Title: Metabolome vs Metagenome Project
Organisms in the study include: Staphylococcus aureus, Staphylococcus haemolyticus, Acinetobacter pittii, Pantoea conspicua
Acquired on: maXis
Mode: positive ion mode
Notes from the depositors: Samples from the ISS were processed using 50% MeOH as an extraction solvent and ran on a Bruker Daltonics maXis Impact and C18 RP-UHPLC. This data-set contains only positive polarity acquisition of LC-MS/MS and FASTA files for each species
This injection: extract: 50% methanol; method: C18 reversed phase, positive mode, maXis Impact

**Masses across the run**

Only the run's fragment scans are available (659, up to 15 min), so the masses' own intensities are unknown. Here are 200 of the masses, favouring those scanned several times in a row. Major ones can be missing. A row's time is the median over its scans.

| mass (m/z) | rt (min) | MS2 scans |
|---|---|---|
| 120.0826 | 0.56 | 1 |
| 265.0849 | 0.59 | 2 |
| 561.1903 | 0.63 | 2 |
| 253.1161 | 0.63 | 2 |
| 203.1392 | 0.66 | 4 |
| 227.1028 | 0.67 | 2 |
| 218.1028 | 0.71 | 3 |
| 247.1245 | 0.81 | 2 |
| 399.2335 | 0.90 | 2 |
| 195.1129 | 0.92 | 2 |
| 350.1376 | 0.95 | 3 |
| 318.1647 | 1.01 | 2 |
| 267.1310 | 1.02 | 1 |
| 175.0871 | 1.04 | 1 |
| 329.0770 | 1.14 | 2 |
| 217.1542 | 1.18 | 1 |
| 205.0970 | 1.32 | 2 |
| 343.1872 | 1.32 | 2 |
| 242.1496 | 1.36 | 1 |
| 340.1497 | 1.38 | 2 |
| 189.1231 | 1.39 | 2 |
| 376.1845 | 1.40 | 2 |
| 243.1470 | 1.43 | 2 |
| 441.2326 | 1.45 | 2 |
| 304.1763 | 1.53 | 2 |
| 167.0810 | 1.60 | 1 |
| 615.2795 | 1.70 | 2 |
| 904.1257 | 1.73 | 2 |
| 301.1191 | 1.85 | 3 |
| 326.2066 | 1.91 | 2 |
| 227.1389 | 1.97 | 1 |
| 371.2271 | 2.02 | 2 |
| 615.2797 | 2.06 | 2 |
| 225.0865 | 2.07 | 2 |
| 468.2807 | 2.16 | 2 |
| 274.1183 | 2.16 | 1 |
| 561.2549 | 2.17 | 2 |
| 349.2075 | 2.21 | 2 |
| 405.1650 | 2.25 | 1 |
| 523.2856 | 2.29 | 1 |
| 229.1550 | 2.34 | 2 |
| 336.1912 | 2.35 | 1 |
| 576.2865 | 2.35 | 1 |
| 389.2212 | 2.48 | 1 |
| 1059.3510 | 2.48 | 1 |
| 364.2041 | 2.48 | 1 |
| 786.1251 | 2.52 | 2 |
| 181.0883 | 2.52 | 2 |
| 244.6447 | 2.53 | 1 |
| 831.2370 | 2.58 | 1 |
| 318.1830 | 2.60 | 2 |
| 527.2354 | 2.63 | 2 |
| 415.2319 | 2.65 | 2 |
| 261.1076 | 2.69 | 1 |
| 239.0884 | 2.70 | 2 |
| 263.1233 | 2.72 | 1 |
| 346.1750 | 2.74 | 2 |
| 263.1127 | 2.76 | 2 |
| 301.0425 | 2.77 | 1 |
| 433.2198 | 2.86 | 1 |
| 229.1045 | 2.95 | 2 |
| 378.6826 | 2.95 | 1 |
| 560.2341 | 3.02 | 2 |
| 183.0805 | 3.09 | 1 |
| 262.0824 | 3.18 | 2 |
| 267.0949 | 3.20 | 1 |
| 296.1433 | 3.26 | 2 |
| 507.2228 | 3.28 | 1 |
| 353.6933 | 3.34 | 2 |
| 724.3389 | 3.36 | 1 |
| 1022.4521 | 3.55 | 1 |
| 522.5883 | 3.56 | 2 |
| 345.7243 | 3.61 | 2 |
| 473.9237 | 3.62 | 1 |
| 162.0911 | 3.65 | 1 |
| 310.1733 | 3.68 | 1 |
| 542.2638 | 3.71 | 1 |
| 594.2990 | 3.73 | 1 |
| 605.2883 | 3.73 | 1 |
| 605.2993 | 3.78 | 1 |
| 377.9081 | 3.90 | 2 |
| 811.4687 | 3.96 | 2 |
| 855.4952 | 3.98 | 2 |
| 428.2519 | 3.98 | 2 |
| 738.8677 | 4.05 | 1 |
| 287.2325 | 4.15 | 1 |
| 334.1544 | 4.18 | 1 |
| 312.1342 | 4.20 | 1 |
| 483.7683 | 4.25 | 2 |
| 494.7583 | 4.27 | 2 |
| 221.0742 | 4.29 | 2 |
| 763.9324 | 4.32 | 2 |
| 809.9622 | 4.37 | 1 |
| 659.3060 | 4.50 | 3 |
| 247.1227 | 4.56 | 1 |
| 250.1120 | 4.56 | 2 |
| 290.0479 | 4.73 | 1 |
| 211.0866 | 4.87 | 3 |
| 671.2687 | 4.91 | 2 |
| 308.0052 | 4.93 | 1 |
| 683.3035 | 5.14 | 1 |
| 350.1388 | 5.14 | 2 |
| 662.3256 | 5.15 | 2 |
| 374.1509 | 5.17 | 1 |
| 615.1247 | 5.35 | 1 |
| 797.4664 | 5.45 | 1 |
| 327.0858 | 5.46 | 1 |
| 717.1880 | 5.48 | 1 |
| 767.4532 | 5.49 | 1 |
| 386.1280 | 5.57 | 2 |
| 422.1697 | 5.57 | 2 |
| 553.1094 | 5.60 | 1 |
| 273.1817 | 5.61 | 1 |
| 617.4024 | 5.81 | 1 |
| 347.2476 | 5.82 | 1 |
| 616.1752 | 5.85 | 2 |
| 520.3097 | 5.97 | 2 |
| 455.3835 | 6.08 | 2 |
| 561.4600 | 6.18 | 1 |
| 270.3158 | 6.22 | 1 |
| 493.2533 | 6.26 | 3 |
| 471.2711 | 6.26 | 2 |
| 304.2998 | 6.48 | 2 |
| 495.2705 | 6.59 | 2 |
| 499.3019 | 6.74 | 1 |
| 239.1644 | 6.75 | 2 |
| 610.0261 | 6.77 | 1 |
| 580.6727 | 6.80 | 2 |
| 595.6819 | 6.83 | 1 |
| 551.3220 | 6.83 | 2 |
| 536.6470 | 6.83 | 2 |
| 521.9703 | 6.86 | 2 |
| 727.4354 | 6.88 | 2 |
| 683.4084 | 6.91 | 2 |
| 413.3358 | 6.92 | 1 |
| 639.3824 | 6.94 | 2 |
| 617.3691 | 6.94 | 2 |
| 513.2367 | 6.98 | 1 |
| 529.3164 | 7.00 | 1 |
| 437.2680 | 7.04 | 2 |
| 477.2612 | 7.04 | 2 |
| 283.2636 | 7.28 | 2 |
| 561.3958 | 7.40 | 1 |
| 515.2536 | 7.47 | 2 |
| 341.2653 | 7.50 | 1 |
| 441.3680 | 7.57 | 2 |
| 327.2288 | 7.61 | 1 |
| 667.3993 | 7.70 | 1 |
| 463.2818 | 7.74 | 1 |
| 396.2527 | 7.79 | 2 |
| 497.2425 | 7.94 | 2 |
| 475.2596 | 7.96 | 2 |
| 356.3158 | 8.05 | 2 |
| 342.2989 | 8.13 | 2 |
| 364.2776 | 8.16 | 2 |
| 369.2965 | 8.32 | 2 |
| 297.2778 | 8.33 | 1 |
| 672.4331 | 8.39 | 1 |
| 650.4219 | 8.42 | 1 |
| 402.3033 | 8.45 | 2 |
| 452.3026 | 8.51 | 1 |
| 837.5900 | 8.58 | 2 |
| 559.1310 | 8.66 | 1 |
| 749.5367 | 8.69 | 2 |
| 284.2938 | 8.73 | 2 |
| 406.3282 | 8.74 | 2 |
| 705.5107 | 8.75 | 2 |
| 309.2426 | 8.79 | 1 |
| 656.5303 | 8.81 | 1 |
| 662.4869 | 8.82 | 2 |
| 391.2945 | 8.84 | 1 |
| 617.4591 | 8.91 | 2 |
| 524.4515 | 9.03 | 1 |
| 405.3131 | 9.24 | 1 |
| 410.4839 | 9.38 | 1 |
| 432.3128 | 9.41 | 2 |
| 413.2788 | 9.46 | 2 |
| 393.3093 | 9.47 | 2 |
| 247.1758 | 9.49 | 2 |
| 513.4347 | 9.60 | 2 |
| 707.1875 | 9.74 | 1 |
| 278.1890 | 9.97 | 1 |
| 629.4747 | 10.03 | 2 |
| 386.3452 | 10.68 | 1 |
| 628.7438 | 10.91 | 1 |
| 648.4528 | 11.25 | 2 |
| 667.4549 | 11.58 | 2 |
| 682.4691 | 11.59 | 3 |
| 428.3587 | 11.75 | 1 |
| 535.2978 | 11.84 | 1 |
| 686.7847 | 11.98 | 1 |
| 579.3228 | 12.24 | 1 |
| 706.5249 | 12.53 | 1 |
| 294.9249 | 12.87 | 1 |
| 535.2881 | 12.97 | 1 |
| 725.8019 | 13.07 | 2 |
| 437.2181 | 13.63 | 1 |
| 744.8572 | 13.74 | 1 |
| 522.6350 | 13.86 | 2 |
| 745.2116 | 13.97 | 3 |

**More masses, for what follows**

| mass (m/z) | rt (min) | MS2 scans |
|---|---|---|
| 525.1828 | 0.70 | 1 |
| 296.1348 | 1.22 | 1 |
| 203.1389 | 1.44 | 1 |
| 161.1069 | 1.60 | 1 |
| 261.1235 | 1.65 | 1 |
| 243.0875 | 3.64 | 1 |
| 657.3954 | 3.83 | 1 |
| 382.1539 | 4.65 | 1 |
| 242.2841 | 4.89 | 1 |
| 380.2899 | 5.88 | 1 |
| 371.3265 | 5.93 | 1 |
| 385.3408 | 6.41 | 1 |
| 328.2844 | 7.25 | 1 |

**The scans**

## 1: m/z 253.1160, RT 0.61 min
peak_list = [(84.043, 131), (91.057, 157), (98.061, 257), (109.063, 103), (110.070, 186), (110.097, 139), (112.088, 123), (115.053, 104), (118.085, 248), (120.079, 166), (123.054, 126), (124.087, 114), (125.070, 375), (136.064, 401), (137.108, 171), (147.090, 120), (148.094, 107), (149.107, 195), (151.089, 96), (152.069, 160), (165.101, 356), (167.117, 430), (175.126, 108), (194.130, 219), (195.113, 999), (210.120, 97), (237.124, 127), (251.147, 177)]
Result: Tentatively N,N'-Diacetyl-lysine, CC(=O)NCCCCC(NC(C)=O)C(=O)O (C10H18N2O4, [M+Na]+). Another ion of the same compound would help confirm this. (p = 0.64).
Peak assignments: 109.063: C5H10NaO+; 110.097: C7H12N+; 115.053: C9H7+; 118.085: C5H12NO2+; 120.079: C6H11NNa+; 123.054: C6H7N2O+; 125.070: C6H9N2O+; 137.108: C8H13N2+; 147.090: C7H12N2Na+; 149.107: C9H13N2+; 152.069: C6H11NNaO2+; 165.101: C9H13N2O+; 167.117: C9H15N2O+; 195.113: C10H15N2O2+

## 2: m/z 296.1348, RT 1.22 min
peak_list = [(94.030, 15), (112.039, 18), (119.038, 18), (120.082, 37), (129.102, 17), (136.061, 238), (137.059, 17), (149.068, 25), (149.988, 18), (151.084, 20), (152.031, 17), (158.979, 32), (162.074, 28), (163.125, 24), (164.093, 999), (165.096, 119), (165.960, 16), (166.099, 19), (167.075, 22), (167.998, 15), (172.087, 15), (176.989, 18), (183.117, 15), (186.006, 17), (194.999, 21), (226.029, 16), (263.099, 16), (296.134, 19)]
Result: Likely n6-ethyladenosine, CCNc1ncnc2c1ncn2C1OC(CO)C(O)C1O or a close isomer (C12H17N5O4, [M+H]+). (p = 0.71). Likely class: Purine nucleosides.
Structure candidates for C12H17N5O4 [M+H]+, most likely first: n6-ethyladenosine, CCNc1ncnc2c1ncn2C1OC(CO)C(O)C1O, p=48%; none of these, p=52%
Peak assignments: 164.093: C7H10N5+; 296.134: C12H18N5O4+ precursor

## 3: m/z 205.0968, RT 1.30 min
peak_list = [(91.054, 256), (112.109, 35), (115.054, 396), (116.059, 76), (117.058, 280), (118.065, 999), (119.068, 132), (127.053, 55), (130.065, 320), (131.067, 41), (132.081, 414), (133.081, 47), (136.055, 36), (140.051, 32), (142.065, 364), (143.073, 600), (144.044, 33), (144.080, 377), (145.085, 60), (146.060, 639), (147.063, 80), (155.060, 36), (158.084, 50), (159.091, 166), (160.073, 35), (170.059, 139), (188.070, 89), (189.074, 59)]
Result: Tryptophan, C11H12N2O2, [M+H]+, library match (level 2). SMILES NC(Cc1c[nH]c2ccccc12)C(=O)O.
Peak assignments: 91.054: C7H7+; 115.054: C9H7+; 117.058: C8H7N+•; 118.065: C8H8N+; 127.053: C10H7+; 130.065: C9H8N+ indolylmethyl (quinolinium); 132.081: C9H10N+; 142.065: C10H8N+; 143.073: C10H9N+•; 146.060: C9H8NO+; 159.091: C10H11N2+ tryptophan immonium; 170.059: C11H8NO+; 188.070: C11H10NO2+

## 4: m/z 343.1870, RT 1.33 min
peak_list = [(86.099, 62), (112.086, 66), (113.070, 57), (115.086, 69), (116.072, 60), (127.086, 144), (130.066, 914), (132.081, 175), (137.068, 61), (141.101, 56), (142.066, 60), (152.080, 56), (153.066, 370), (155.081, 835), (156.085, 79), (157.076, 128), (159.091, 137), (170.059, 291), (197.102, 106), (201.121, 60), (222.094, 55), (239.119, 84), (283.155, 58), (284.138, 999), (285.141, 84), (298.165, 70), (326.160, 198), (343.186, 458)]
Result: Tentatively NC(N)=NCCCC1NC(=O)C(Cc2c[nH]c3ccccc23)NC1=O or a related isomer (C17H22N6O2, [M+H]+). (p = 0.52).
Peak assignments: 112.086: C5H10N3+; 115.086: C5H11N2O+; 127.086: C6H11N2O+; 130.066: C9H8N+; 132.081: C9H10N+; 142.066: C10H8N+; 153.066: C7H9N2O2+; 155.081: C7H11N2O2+; 157.076: C10H9N2+; 159.091: C10H11N2+; 170.059: C9H6N4+•; 239.119: C15H15N2O+; 283.155: C16H19N4O+; 284.138: C16H18N3O2+; 298.165: C16H20N5O+; 326.160: C17H20N5O2+; 343.186: C17H23N6O2+ precursor

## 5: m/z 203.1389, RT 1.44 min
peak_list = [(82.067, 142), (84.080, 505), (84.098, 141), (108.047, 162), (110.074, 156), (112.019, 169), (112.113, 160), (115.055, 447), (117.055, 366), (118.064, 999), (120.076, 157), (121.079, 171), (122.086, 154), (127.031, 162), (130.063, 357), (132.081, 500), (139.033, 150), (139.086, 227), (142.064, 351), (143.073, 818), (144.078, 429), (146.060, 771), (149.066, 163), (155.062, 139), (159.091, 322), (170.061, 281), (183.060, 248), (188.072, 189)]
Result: Tentatively Ala-Leu, CC(C)CC(NC(=O)C(C)N)C(=O)O or a related isomer (C9H18N2O3, [M+H]+). Much of the strong signal is not assigned to this ion.

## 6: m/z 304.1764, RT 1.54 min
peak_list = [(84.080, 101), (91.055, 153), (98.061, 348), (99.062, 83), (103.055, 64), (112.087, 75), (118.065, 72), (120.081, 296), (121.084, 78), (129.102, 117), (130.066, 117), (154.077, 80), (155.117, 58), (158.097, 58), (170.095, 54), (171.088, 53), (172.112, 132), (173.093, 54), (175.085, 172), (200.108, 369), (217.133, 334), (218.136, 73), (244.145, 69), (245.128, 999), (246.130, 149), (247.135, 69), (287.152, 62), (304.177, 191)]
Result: Likely N=C(N)NCCCC1NC(=O)C(Cc2ccccc2)NC1=O or a close isomer (C15H21N5O2, [M+H]+). (p = 0.76).
Peak assignments: 84.080: C5H10N+; 91.055: C7H7+; 98.061: C5H8NO+; 112.087: C5H10N3+; 118.065: C8H8N+; 120.081: C8H10N+; 129.102: C6H13N2O+; 155.117: C8H15N2O+; 158.097: C11H12N+; 171.088: C6H11N4O2+; 172.112: C12H14N+; 175.085: C8H9N5+•; 200.108: C13H14NO+; 217.133: C13H17N2O+; 244.145: C14H18N3O+; 245.128: C14H17N2O2+; 304.177: C15H22N5O2+ precursor

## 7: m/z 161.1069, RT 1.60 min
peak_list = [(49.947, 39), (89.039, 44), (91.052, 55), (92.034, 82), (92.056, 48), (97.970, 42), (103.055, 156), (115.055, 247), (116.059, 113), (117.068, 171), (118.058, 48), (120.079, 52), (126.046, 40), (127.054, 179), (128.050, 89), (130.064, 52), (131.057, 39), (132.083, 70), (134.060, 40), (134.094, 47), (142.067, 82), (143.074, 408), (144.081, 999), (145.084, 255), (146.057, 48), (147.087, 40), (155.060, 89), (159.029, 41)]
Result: Likely Tryptamine, NCCc1c[nH]c2ccccc12 (C10H12N2, [M+H]+). (p = 0.80). Likely class: Indoles and derivatives.
Structure candidates for C10H12N2 [M+H]+, most likely first: Tryptamine, NCCc1c[nH]c2ccccc12, p=80%; none of these, p=20%
Peak assignments: 89.039: C7H5+; 103.055: C8H7+; 115.055: C9H7+; 143.074: C10H9N+•; 144.081: C10H10N+

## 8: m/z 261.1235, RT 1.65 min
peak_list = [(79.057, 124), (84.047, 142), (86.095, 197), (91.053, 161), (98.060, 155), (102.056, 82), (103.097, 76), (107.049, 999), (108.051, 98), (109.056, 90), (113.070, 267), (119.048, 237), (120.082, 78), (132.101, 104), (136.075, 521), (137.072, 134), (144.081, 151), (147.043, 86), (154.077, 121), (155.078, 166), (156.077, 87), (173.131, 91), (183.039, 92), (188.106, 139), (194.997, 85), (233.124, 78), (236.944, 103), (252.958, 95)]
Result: Tentatively cyclo(tyrosyl-prolyl), O=C1NC(Cc2ccc(O)cc2)C(=O)N2CCCC12 or a related isomer (C14H16N2O3, [M+H]+). (p = 0.56).
Peak assignments: 98.060: C5H8NO+; 107.049: C7H7O+; 113.070: C5H9N2O+; 136.075: C8H10NO+; 144.081: C10H10N+; 147.043: C9H7O2+; 154.077: C12H10+•; 173.131: C13H17+; 188.106: C12H14NO+

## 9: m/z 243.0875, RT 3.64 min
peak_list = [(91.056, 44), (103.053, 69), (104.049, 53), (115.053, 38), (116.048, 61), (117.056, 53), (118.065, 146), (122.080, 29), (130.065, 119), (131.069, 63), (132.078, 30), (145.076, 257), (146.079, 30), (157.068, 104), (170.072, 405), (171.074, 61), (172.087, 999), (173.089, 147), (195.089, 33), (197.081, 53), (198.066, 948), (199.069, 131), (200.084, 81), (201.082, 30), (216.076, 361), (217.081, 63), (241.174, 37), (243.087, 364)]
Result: Putatively lumichrome (C12H10N4O2, [M+H]+): [nH]1c(=O)[nH]c2nc3cc(C)c(C)cc3nc2c1=O No standard was run, so an isomer is possible.
Peak assignments: 118.065: C8H8N+; 130.065: C9H8N+; 145.076: C9H9N2+; 170.072: C10H8N3+; 172.087: C10H10N3+; 197.081: C11H9N4+; 198.066: C11H8N3O+; 216.076: C11H10N3O2+; 243.087: C12H11N4O2+ precursor

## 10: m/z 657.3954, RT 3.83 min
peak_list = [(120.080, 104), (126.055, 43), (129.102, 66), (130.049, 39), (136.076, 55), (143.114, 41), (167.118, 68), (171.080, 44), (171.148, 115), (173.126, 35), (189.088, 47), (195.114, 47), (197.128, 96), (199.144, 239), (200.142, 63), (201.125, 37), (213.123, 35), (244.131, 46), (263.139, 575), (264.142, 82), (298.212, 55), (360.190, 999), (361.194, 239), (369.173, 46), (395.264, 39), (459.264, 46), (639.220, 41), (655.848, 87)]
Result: Tentatively CC(C)C(N)C(=O)NC(C(=O)NC(C(=O)N1CCCC1C(=O)N1CCCC1C(=O)NC(Cc1ccccc1)C(=O)O)C(C)C)C(C)C or a related isomer (C34H52N6O7, [M+H]+). (p = 0.69). Likely class: Polypeptides.
Peak assignments: 120.080: C8H10N+; 126.055: C6H8NO2+; 129.102: C6H13N2O+; 136.076: C8H10NO+; 167.118: C9H15N2O+; 171.080: C12H11O+; 171.148: C9H19N2O+; 189.088: C8H9N6+; 197.128: C10H17N2O2+; 199.144: C10H19N2O2+; 200.142: C14H18N+; 263.139: C14H19N2O3+; 298.212: C15H28N3O3+; 360.190: C19H26N3O4+

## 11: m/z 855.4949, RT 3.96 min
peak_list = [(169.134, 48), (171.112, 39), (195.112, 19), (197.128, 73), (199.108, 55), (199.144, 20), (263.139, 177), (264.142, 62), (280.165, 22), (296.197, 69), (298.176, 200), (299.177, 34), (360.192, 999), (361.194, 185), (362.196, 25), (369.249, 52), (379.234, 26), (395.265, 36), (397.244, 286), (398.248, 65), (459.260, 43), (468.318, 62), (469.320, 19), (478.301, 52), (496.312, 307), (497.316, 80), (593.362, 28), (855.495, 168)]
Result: Tentatively CC(C)C(NC(=O)C(NC(=O)C1CCCN1C(=O)C(N)C(C)O)C(C)C)C(=O)NC(C(=O)N1CCCC1C(=O)N1CCCC1C(=O)NC(Cc1ccccc1)C(=O)O)C(C)C or a related isomer (C43H66N8O10, [M+H]+). (p = 0.61). Likely class: Polypeptides.
Peak assignments: 169.134: C9H17N2O+; 197.128: C10H17N2O2+; 199.108: C9H15N2O3+; 263.139: C14H19N2O3+; 296.197: C15H26N3O3+; 855.495: C43H67N8O10+ precursor

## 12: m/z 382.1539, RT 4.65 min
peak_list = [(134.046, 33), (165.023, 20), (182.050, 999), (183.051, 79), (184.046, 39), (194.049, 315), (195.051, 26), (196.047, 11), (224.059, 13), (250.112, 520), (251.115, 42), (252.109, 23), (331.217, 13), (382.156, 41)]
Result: Likely CSc1nc(NCC=C(C)C)c2ncn(C3OC(CO)C(O)C3O)c2n1 (C16H23N5O4S, [M+H]+). (p = 0.74).
Structure candidates for C16H23N5O4S [M+H]+, most likely first: CSc1nc(NCC=C(C)C)c2ncn(C3OC(CO)C(O)C3O)c2n1, p=74%; none of these, p=26%
Peak assignments: 182.050: C6H8N5S+; 194.049: C7H8N5S+; 250.112: C11H16N5S+; 382.156: C16H24N5O4S+ precursor

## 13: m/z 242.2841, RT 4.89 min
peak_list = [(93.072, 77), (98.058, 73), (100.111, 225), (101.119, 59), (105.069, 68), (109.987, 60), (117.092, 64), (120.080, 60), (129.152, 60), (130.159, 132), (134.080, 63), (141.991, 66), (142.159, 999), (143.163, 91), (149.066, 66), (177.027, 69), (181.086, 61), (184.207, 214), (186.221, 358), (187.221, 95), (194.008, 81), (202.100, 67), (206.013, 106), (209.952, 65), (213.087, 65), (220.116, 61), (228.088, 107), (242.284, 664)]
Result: Tentatively Tetrabutylammonium, CCCC[N+](CCCC)(CCCC)CCCC (C16H36N, [M]+). (p = 0.56). Likely class: Organonitrogen compounds.
Structure candidates for C16H36N [M]+, most likely first: Tetrabutylammonium, CCCC[N+](CCCC)(CCCC)CCCC, p=56%; tributyl(2-methylpropyl)azanium, CCCC[N+](CCCC)(CCCC)CC(C)C, p=8%; dibutyl-bis(2-methylpropyl)azanium, CCCC[N+](CCCC)(CC(C)C)CC(C)C, p=7%; dibutyl-ethyl-hexylazanium, CCCCCC[N+](CC)(CCCC)CCCC, p=5%; none of these, p=24%
Peak assignments: 100.111: C6H14N+; 130.159: C8H20N+; 142.159: C9H20N+; 184.207: C12H26N+; 186.221: C12H28N+; 242.284: C16H36N+ precursor

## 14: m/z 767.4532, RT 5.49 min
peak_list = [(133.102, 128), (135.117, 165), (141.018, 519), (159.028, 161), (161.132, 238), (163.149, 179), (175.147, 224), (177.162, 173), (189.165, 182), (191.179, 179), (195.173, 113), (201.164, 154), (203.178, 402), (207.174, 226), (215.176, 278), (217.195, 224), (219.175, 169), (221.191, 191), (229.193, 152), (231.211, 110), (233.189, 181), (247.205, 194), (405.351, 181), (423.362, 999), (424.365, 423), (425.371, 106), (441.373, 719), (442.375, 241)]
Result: Likely Soyasaponin IV, CC1(C)CC(O)C2(C)CCC3(C)C(=CCC4C5(C)CCC(OC6OC(C(=O)O)C(O)C(O)C6OC6OCC(O)C(O)C6O)C(C)(CO)C5CCC43C)C2C1 or a close isomer (C41H66O13, [M+H]+). (p = 0.83).
Structure candidates for C41H66O13 [M+H]+, most likely first: Soyasaponin IV, CC1(C)CC(O)C2(C)CCC3(C)C(=CCC4C5(C)CCC(OC6OC(C(=O)O)C(O)C(O)C6OC6OCC(O)C(O)C6O)C(C)(CO)C5CCC43C)C2C1, p=31%; CC1(C)CC(O)C2(C)CCC3(C)C(=CCC4C5(C)CCC(OC6OC(C(=O)O)C(O)C(O)C6OC6OC(CO)C(O)C6O)C(C)(CO)C5CCC43C)C2C1, p=5%; none of these, p=64%
Peak assignments: 133.102: C10H13+; 135.117: C10H15+; 141.018: C6H5O4+; 159.028: C6H7O5+; 161.132: C12H17+; 163.149: C12H19+; 175.147: C13H19+; 189.165: C14H21+; 191.179: C14H23+; 195.173: C13H23O+; 201.164: C15H21+; 203.178: C15H23+; 207.174: C14H23O+; 217.195: C16H25+; 219.175: C15H23O+; 221.191: C15H25O+; 231.211: C17H27+; 233.189: C16H25O+; 247.205: C17H27O+; 405.351: C30H45+; 423.362: C30H47O+; 441.373: C30H49O2+

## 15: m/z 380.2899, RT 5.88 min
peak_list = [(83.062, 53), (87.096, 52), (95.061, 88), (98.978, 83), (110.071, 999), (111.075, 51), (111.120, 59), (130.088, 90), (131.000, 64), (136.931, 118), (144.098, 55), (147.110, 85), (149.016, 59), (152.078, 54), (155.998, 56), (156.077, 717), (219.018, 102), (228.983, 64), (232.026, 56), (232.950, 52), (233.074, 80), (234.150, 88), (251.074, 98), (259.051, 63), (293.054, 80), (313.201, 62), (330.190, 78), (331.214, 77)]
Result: Tentatively His-C15:0, CCCCCCCCCCCCCCC(=O)NC(Cc1ncc[nH]1)C(=O)O or a related isomer (C21H37N3O3, [M+H]+). (p = 0.56).
Structure candidates for C21H37N3O3 [M+H]+, most likely first: His-C15:0, CCCCCCCCCCCCCCC(=O)NC(Cc1ncc[nH]1)C(=O)O, p=10%; 3-(1H-imidazol-5-yl)-2-(pentadecanoylamino)propanoic acid, CCCCCCCCCCCCCCC(=O)NC(Cc1cnc[nH]1)C(=O)O (in silico), p=3%; none of these, p=87%
Peak assignments: 95.061: C5H7N2+; 110.071: C5H8N3+; 156.077: C6H10N3O2+; 234.150: C14H20NO2+

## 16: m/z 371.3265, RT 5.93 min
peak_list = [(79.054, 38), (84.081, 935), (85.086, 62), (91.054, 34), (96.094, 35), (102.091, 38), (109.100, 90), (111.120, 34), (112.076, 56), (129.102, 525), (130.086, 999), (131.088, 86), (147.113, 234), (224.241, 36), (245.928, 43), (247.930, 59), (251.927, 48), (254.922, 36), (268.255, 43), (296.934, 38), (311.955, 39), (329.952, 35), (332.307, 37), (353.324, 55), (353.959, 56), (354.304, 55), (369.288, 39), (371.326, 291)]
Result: C21H42N2O3, [M+H]+: CCCCCCCCCCCCCCC(=O)NC(CCCCN)C(=O)O or an isomer (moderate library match). The spectrum does not place double bonds or branches.
Peak assignments: 84.081: C5H10N+; 102.091: C5H12NO+; 112.076: C6H10NO+; 129.102: C6H13N2O+; 130.086: C6H12NO2+; 147.113: C6H15N2O2+; 371.326: C21H43N2O3+ precursor

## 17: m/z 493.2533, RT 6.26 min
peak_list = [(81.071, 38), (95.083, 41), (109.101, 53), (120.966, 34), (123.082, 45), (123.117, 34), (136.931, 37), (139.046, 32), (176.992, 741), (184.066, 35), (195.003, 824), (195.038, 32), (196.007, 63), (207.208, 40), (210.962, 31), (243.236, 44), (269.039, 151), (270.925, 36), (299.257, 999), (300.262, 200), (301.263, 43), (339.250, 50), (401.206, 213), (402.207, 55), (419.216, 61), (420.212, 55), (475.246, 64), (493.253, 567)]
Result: Lipid LPG 15:0 (C21H43O9P, [M+Na]+); chains and positions are not fixed. (p = 0.90).
Peak assignments: 109.101: C8H13+; 176.992: C3H7NaO5P+; 195.003: C3H9NaO6P+; 269.039: C6H15NaO8P+; 299.257: C18H35O3+; 339.250: C18H36NaO4+; 419.216: C18H37NaO7P+; 493.253: C21H43NaO9P+ precursor

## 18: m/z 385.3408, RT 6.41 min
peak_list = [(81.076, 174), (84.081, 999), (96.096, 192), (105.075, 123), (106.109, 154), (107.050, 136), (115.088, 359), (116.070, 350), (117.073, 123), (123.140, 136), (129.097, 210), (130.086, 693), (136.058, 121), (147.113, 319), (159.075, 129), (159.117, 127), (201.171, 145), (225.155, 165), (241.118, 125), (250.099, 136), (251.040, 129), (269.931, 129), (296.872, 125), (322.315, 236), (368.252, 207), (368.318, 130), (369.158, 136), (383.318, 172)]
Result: Tentatively Lys-C16:0, CCCCCCCCCCCCCCCC(=O)NC(CCCCN)C(=O)O or a related isomer (C22H44N2O3, [M+H]+). Much of the strong signal is not assigned to this ion.

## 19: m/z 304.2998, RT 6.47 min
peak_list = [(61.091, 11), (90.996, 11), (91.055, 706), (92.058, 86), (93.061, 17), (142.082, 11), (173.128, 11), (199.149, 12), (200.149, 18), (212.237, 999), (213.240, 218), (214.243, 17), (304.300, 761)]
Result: Benzododecinium, CCCCCCCCCCCC[N+](C)(C)Cc1ccccc1 or a close isomer (C21H38N, [M]+). (p = 0.97).
Peak assignments: 91.055: C7H7+; 212.237: C14H30N+; 304.300: C21H38N+ precursor

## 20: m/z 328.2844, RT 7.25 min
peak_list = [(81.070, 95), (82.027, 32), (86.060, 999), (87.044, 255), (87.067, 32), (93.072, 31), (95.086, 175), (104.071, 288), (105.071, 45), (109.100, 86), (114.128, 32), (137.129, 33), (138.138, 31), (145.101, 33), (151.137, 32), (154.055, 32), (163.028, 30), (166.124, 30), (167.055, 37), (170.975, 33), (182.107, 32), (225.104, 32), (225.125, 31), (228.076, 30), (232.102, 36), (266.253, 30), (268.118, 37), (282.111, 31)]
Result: Likely Margaroylglycine, CCCCCCCCCCCCCCCCC(=O)NCC(=O)O or a close isomer (C19H37NO3, [M+H]+). (p = 0.80). Likely class: Fatty Acyls.
Peak assignments: 81.070: C6H9+; 86.060: C4H8NO+; 87.044: C4H7O2+; 95.086: C7H11+; 104.071: C4H10NO2+

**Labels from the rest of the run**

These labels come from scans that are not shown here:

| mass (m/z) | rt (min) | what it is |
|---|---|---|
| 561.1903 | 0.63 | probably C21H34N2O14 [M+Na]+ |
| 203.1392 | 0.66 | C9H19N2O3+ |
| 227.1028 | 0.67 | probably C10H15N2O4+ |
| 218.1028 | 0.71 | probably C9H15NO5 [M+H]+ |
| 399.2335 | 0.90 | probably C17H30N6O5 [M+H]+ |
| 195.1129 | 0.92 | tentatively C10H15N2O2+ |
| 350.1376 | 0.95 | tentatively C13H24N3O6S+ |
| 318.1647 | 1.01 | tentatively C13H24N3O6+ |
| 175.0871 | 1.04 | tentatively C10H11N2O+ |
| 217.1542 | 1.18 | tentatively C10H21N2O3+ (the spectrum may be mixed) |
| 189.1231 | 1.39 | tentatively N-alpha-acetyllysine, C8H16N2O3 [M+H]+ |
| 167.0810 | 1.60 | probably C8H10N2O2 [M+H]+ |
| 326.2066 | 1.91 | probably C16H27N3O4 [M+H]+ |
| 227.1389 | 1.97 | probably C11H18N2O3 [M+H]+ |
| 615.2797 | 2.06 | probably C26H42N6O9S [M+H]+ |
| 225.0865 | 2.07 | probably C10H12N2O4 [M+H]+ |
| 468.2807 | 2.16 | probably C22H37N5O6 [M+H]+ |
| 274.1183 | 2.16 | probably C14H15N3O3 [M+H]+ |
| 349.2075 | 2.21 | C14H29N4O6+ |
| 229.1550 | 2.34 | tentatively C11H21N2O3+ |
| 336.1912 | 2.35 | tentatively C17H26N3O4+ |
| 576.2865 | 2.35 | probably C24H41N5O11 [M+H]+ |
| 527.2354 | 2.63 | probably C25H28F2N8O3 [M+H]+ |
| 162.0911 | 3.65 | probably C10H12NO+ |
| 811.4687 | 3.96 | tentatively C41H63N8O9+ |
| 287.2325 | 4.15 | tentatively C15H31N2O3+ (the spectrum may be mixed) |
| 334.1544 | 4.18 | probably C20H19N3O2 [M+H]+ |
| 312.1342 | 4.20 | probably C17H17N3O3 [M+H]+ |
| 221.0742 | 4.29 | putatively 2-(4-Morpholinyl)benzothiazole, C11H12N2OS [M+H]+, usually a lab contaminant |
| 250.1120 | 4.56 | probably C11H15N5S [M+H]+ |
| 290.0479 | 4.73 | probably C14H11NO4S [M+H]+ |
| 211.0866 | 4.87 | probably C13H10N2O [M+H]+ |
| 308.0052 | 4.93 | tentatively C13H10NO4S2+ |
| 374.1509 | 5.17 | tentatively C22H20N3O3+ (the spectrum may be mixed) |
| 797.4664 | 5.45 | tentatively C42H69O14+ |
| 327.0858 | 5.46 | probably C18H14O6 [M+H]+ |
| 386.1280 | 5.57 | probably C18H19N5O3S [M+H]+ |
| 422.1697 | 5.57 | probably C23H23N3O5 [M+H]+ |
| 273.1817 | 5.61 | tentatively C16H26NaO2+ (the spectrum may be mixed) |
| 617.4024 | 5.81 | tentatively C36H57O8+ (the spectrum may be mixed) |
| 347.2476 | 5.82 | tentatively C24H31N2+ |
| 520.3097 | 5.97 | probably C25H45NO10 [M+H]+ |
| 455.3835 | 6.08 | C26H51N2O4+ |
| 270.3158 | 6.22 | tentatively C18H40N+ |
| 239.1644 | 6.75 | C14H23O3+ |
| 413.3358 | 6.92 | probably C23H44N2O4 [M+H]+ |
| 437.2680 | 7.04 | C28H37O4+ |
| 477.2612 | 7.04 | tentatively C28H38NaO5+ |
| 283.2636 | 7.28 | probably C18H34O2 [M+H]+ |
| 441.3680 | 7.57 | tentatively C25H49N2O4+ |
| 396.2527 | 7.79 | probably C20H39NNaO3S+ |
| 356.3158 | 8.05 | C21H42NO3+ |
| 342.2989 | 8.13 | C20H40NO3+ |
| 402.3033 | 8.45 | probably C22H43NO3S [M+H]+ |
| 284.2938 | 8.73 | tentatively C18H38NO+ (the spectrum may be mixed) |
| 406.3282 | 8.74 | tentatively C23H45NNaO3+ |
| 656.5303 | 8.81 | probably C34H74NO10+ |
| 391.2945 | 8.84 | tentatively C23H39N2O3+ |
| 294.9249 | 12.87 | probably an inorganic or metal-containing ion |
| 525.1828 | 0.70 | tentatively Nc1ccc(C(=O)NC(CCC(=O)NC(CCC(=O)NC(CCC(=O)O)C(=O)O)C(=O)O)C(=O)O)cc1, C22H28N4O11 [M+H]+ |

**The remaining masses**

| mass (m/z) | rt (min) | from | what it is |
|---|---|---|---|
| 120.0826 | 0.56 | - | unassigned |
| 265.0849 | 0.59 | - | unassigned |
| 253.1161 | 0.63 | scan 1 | tentatively N,N'-Diacetyl-lysine, C10H18N2O4 [M+Na]+ |
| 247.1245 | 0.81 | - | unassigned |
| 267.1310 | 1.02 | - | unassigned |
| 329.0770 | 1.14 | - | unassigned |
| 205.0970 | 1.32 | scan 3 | putatively Tryptophan, C11H12N2O2 [M+H]+ |
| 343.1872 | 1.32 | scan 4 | tentatively NC(N)=NCCCC1NC(=O)C(Cc2c[nH]c3ccccc23)NC1=O or an isomer, C17H22N6O2 [M+H]+ |
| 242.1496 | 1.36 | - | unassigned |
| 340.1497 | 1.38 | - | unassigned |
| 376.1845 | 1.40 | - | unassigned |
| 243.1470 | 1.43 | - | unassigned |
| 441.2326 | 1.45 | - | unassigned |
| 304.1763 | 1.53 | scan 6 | likely N=C(N)NCCCC1NC(=O)C(Cc2ccccc2)NC1=O or an isomer, C15H21N5O2 [M+H]+ |
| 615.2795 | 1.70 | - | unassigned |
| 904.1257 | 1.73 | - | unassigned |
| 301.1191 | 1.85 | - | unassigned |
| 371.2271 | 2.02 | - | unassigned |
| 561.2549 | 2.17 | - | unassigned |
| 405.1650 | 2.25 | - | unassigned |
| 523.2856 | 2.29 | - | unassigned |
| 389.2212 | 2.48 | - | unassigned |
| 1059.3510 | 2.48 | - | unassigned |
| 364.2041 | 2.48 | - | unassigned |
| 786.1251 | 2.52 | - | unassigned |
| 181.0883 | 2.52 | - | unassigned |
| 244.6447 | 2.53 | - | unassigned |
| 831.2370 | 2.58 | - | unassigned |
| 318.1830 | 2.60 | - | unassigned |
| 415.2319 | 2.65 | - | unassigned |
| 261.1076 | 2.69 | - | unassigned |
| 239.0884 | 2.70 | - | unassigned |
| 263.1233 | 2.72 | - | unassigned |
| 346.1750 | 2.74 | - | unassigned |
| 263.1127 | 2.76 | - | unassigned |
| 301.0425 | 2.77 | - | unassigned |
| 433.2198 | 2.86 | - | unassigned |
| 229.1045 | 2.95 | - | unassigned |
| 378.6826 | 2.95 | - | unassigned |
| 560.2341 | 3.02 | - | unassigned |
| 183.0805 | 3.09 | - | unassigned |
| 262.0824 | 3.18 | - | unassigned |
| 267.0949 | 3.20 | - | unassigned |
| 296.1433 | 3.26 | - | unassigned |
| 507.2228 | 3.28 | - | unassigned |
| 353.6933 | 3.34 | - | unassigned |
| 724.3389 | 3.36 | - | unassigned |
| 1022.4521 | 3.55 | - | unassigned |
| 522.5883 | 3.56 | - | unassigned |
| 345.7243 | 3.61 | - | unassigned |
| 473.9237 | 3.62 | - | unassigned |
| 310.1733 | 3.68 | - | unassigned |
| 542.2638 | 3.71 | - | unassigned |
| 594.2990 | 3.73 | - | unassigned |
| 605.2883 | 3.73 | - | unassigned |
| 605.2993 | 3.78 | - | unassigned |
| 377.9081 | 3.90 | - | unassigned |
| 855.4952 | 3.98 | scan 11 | tentatively CC(C)C(NC(=O)C(NC(=O)C1CCCN1C(=O)C(N)C(C)O)C(C)C)C(=O)NC(C(=O)N1CCCC1C(=O)N1CCCC1C(=O)NC(Cc1ccccc1)C(=O)O)C(C)C or an isomer, C43H66N8O10 [M+H]+ |
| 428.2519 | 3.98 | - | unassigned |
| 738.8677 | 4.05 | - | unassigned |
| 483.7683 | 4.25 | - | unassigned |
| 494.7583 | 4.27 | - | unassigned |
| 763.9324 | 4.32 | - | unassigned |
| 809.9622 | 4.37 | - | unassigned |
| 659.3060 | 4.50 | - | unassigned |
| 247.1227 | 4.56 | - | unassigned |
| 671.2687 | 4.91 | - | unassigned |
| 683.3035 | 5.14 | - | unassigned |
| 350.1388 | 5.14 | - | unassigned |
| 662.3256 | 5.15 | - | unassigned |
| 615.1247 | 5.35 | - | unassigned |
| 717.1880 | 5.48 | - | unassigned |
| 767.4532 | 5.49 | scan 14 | likely Soyasaponin IV or an isomer, C41H66O13 [M+H]+ |
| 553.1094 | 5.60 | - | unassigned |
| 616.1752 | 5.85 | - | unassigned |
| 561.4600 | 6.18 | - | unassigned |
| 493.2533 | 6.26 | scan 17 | LPG 15:0, C21H43O9P [M+Na]+ |
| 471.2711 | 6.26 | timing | probably [M+H]+ of the molecule that gives 493.2533 (LPG 15:0) |
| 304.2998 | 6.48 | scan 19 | Benzododecinium or an isomer, C21H38N [M]+, usually a lab contaminant |
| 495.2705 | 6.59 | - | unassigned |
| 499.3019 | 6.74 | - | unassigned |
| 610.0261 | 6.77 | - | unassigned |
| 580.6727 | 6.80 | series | probably a PEG-type polymer or detergent, one of a series 44.026 Da apart in neutral mass |
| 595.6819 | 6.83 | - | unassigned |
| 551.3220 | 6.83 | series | probably a PEG-type polymer or detergent, one of a series 44.026 Da apart in neutral mass |
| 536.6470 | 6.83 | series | probably a PEG-type polymer or detergent, one of a series 44.026 Da apart in neutral mass |
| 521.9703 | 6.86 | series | probably a PEG-type polymer or detergent, one of a series 44.026 Da apart in neutral mass |
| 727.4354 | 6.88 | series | probably a PEG-type polymer or detergent, one of a series 44.026 Da apart in neutral mass |
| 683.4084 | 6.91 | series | probably a PEG-type polymer or detergent, one of a series 44.026 Da apart in neutral mass |
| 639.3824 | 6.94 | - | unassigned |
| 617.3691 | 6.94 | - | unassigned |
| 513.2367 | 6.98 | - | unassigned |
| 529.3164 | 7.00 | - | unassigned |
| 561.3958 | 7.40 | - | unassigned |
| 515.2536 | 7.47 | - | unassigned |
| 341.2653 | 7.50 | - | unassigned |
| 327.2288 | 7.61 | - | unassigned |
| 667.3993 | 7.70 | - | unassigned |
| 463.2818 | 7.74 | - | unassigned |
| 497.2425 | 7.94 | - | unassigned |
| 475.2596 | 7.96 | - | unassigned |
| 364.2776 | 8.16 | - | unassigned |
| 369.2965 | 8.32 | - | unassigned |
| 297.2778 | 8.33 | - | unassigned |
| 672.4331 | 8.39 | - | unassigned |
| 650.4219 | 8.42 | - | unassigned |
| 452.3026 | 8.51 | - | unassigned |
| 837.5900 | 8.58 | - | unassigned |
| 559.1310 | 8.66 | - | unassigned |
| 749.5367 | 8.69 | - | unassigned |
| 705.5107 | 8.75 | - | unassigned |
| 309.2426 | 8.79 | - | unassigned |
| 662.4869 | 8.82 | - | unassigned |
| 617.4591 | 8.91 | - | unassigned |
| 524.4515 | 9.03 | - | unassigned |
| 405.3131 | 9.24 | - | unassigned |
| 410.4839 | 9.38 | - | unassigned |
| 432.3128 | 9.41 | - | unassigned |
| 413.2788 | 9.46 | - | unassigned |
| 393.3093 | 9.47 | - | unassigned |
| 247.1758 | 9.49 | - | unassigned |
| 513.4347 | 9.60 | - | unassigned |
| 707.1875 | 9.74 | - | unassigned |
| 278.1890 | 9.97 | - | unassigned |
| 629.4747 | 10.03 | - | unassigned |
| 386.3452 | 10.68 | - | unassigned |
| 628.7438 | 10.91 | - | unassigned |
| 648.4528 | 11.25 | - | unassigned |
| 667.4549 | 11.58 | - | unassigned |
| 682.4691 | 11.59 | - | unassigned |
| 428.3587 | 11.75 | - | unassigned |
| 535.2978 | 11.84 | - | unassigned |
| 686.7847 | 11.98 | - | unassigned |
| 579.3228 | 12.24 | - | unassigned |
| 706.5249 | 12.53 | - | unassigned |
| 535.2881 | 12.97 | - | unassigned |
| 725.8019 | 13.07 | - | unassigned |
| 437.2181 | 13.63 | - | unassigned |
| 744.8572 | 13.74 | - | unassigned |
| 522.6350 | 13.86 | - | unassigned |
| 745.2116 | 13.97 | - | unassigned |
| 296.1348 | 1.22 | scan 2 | likely n6-ethyladenosine or an isomer, C12H17N5O4 [M+H]+ |
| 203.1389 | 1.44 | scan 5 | tentatively Ala-Leu or an isomer, C9H18N2O3 [M+H]+ (the spectrum may be mixed) |
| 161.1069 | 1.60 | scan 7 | likely Tryptamine, C10H12N2 [M+H]+ |
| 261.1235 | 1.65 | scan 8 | tentatively cyclo(tyrosyl-prolyl) or an isomer, C14H16N2O3 [M+H]+ |
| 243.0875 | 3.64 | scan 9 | putatively lumichrome, C12H10N4O2 [M+H]+ |
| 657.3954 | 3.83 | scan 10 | tentatively CC(C)C(N)C(=O)NC(C(=O)NC(C(=O)N1CCCC1C(=O)N1CCCC1C(=O)NC(Cc1ccccc1)C(=O)O)C(C)C)C(C)C or an isomer, C34H52N6O7 [M+H]+ |
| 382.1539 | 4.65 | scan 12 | likely CSc1nc(NCC=C(C)C)c2ncn(C3OC(CO)C(O)C3O)c2n1, C16H23N5O4S [M+H]+ |
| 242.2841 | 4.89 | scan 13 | tentatively Tetrabutylammonium, C16H36N [M]+, usually a lab contaminant |
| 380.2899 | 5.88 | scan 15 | tentatively His-C15:0 or an isomer, C21H37N3O3 [M+H]+ |
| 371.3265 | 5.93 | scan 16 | tentatively CCCCCCCCCCCCCCC(=O)NC(CCCCN)C(=O)O or an isomer, C21H42N2O3 [M+H]+ |
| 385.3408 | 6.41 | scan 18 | tentatively Lys-C16:0 or an isomer, C22H44N2O3 [M+H]+ (the spectrum may be mixed) |
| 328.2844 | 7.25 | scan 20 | likely Margaroylglycine or an isomer, C19H37NO3 [M+H]+ |

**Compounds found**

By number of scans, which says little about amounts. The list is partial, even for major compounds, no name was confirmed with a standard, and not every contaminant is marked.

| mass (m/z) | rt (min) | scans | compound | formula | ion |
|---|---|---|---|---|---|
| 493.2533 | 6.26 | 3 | LPG 15:0 | C21H43O9P | [M+Na]+ |
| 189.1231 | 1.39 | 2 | tentatively N-alpha-acetyllysine | C8H16N2O3 | [M+H]+ |
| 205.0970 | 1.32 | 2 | putatively Tryptophan | C11H12N2O2 | [M+H]+ |
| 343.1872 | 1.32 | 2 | tentatively NC(N)=NCCCC1NC(=O)C(Cc2c[nH]c3ccccc23)NC1=O or an isomer | C17H22N6O2 | [M+H]+ |
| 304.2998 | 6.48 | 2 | Benzododecinium or an isomer, usually a lab contaminant | C21H38N | [M]+ |
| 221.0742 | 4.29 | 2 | putatively 2-(4-Morpholinyl)benzothiazole, usually a lab contaminant | C11H12N2OS | [M+H]+ |
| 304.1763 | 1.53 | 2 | likely N=C(N)NCCCC1NC(=O)C(Cc2ccccc2)NC1=O or an isomer | C15H21N5O2 | [M+H]+ |
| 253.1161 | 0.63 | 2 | tentatively N,N'-Diacetyl-lysine | C10H18N2O4 | [M+Na]+ |
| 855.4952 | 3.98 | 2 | tentatively CC(C)C(NC(=O)C(NC(=O)C1CCCN1C(=O)C(N)C(C)O)C(C)C)C(=O)NC(C(=O)N1CCCC1C(=O)N1CCCC1C(=O)NC(Cc1ccccc1)C(=O)O)C(C)C or an isomer | C43H66N8O10 | [M+H]+ |
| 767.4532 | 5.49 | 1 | likely Soyasaponin IV or an isomer | C41H66O13 | [M+H]+ |
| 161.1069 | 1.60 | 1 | likely Tryptamine | C10H12N2 | [M+H]+ |
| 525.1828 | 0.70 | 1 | tentatively Nc1ccc(C(=O)NC(CCC(=O)NC(CCC(=O)NC(CCC(=O)O)C(=O)O)C(=O)O)C(=O)O)cc1 | C22H28N4O11 | [M+H]+ |
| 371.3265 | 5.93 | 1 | tentatively CCCCCCCCCCCCCCC(=O)NC(CCCCN)C(=O)O or an isomer | C21H42N2O3 | [M+H]+ |
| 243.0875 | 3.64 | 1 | putatively lumichrome | C12H10N4O2 | [M+H]+ |
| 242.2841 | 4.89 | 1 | tentatively Tetrabutylammonium, usually a lab contaminant | C16H36N | [M]+ |
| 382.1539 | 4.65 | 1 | likely CSc1nc(NCC=C(C)C)c2ncn(C3OC(CO)C(O)C3O)c2n1 | C16H23N5O4S | [M+H]+ |
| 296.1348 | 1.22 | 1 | likely n6-ethyladenosine or an isomer | C12H17N5O4 | [M+H]+ |
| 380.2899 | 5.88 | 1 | tentatively His-C15:0 or an isomer | C21H37N3O3 | [M+H]+ |
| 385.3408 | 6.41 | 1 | tentatively Lys-C16:0 or an isomer (the spectrum may be mixed) | C22H44N2O3 | [M+H]+ |
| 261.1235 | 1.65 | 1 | tentatively cyclo(tyrosyl-prolyl) or an isomer | C14H16N2O3 | [M+H]+ |
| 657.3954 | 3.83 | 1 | tentatively CC(C)C(N)C(=O)NC(C(=O)NC(C(=O)N1CCCC1C(=O)N1CCCC1C(=O)NC(Cc1ccccc1)C(=O)O)C(C)C)C(C)C or an isomer | C34H52N6O7 | [M+H]+ |
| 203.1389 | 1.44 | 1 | tentatively Ala-Leu or an isomer (the spectrum may be mixed) | C9H18N2O3 | [M+H]+ |
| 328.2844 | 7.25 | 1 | likely Margaroylglycine or an isomer | C19H37NO3 | [M+H]+ |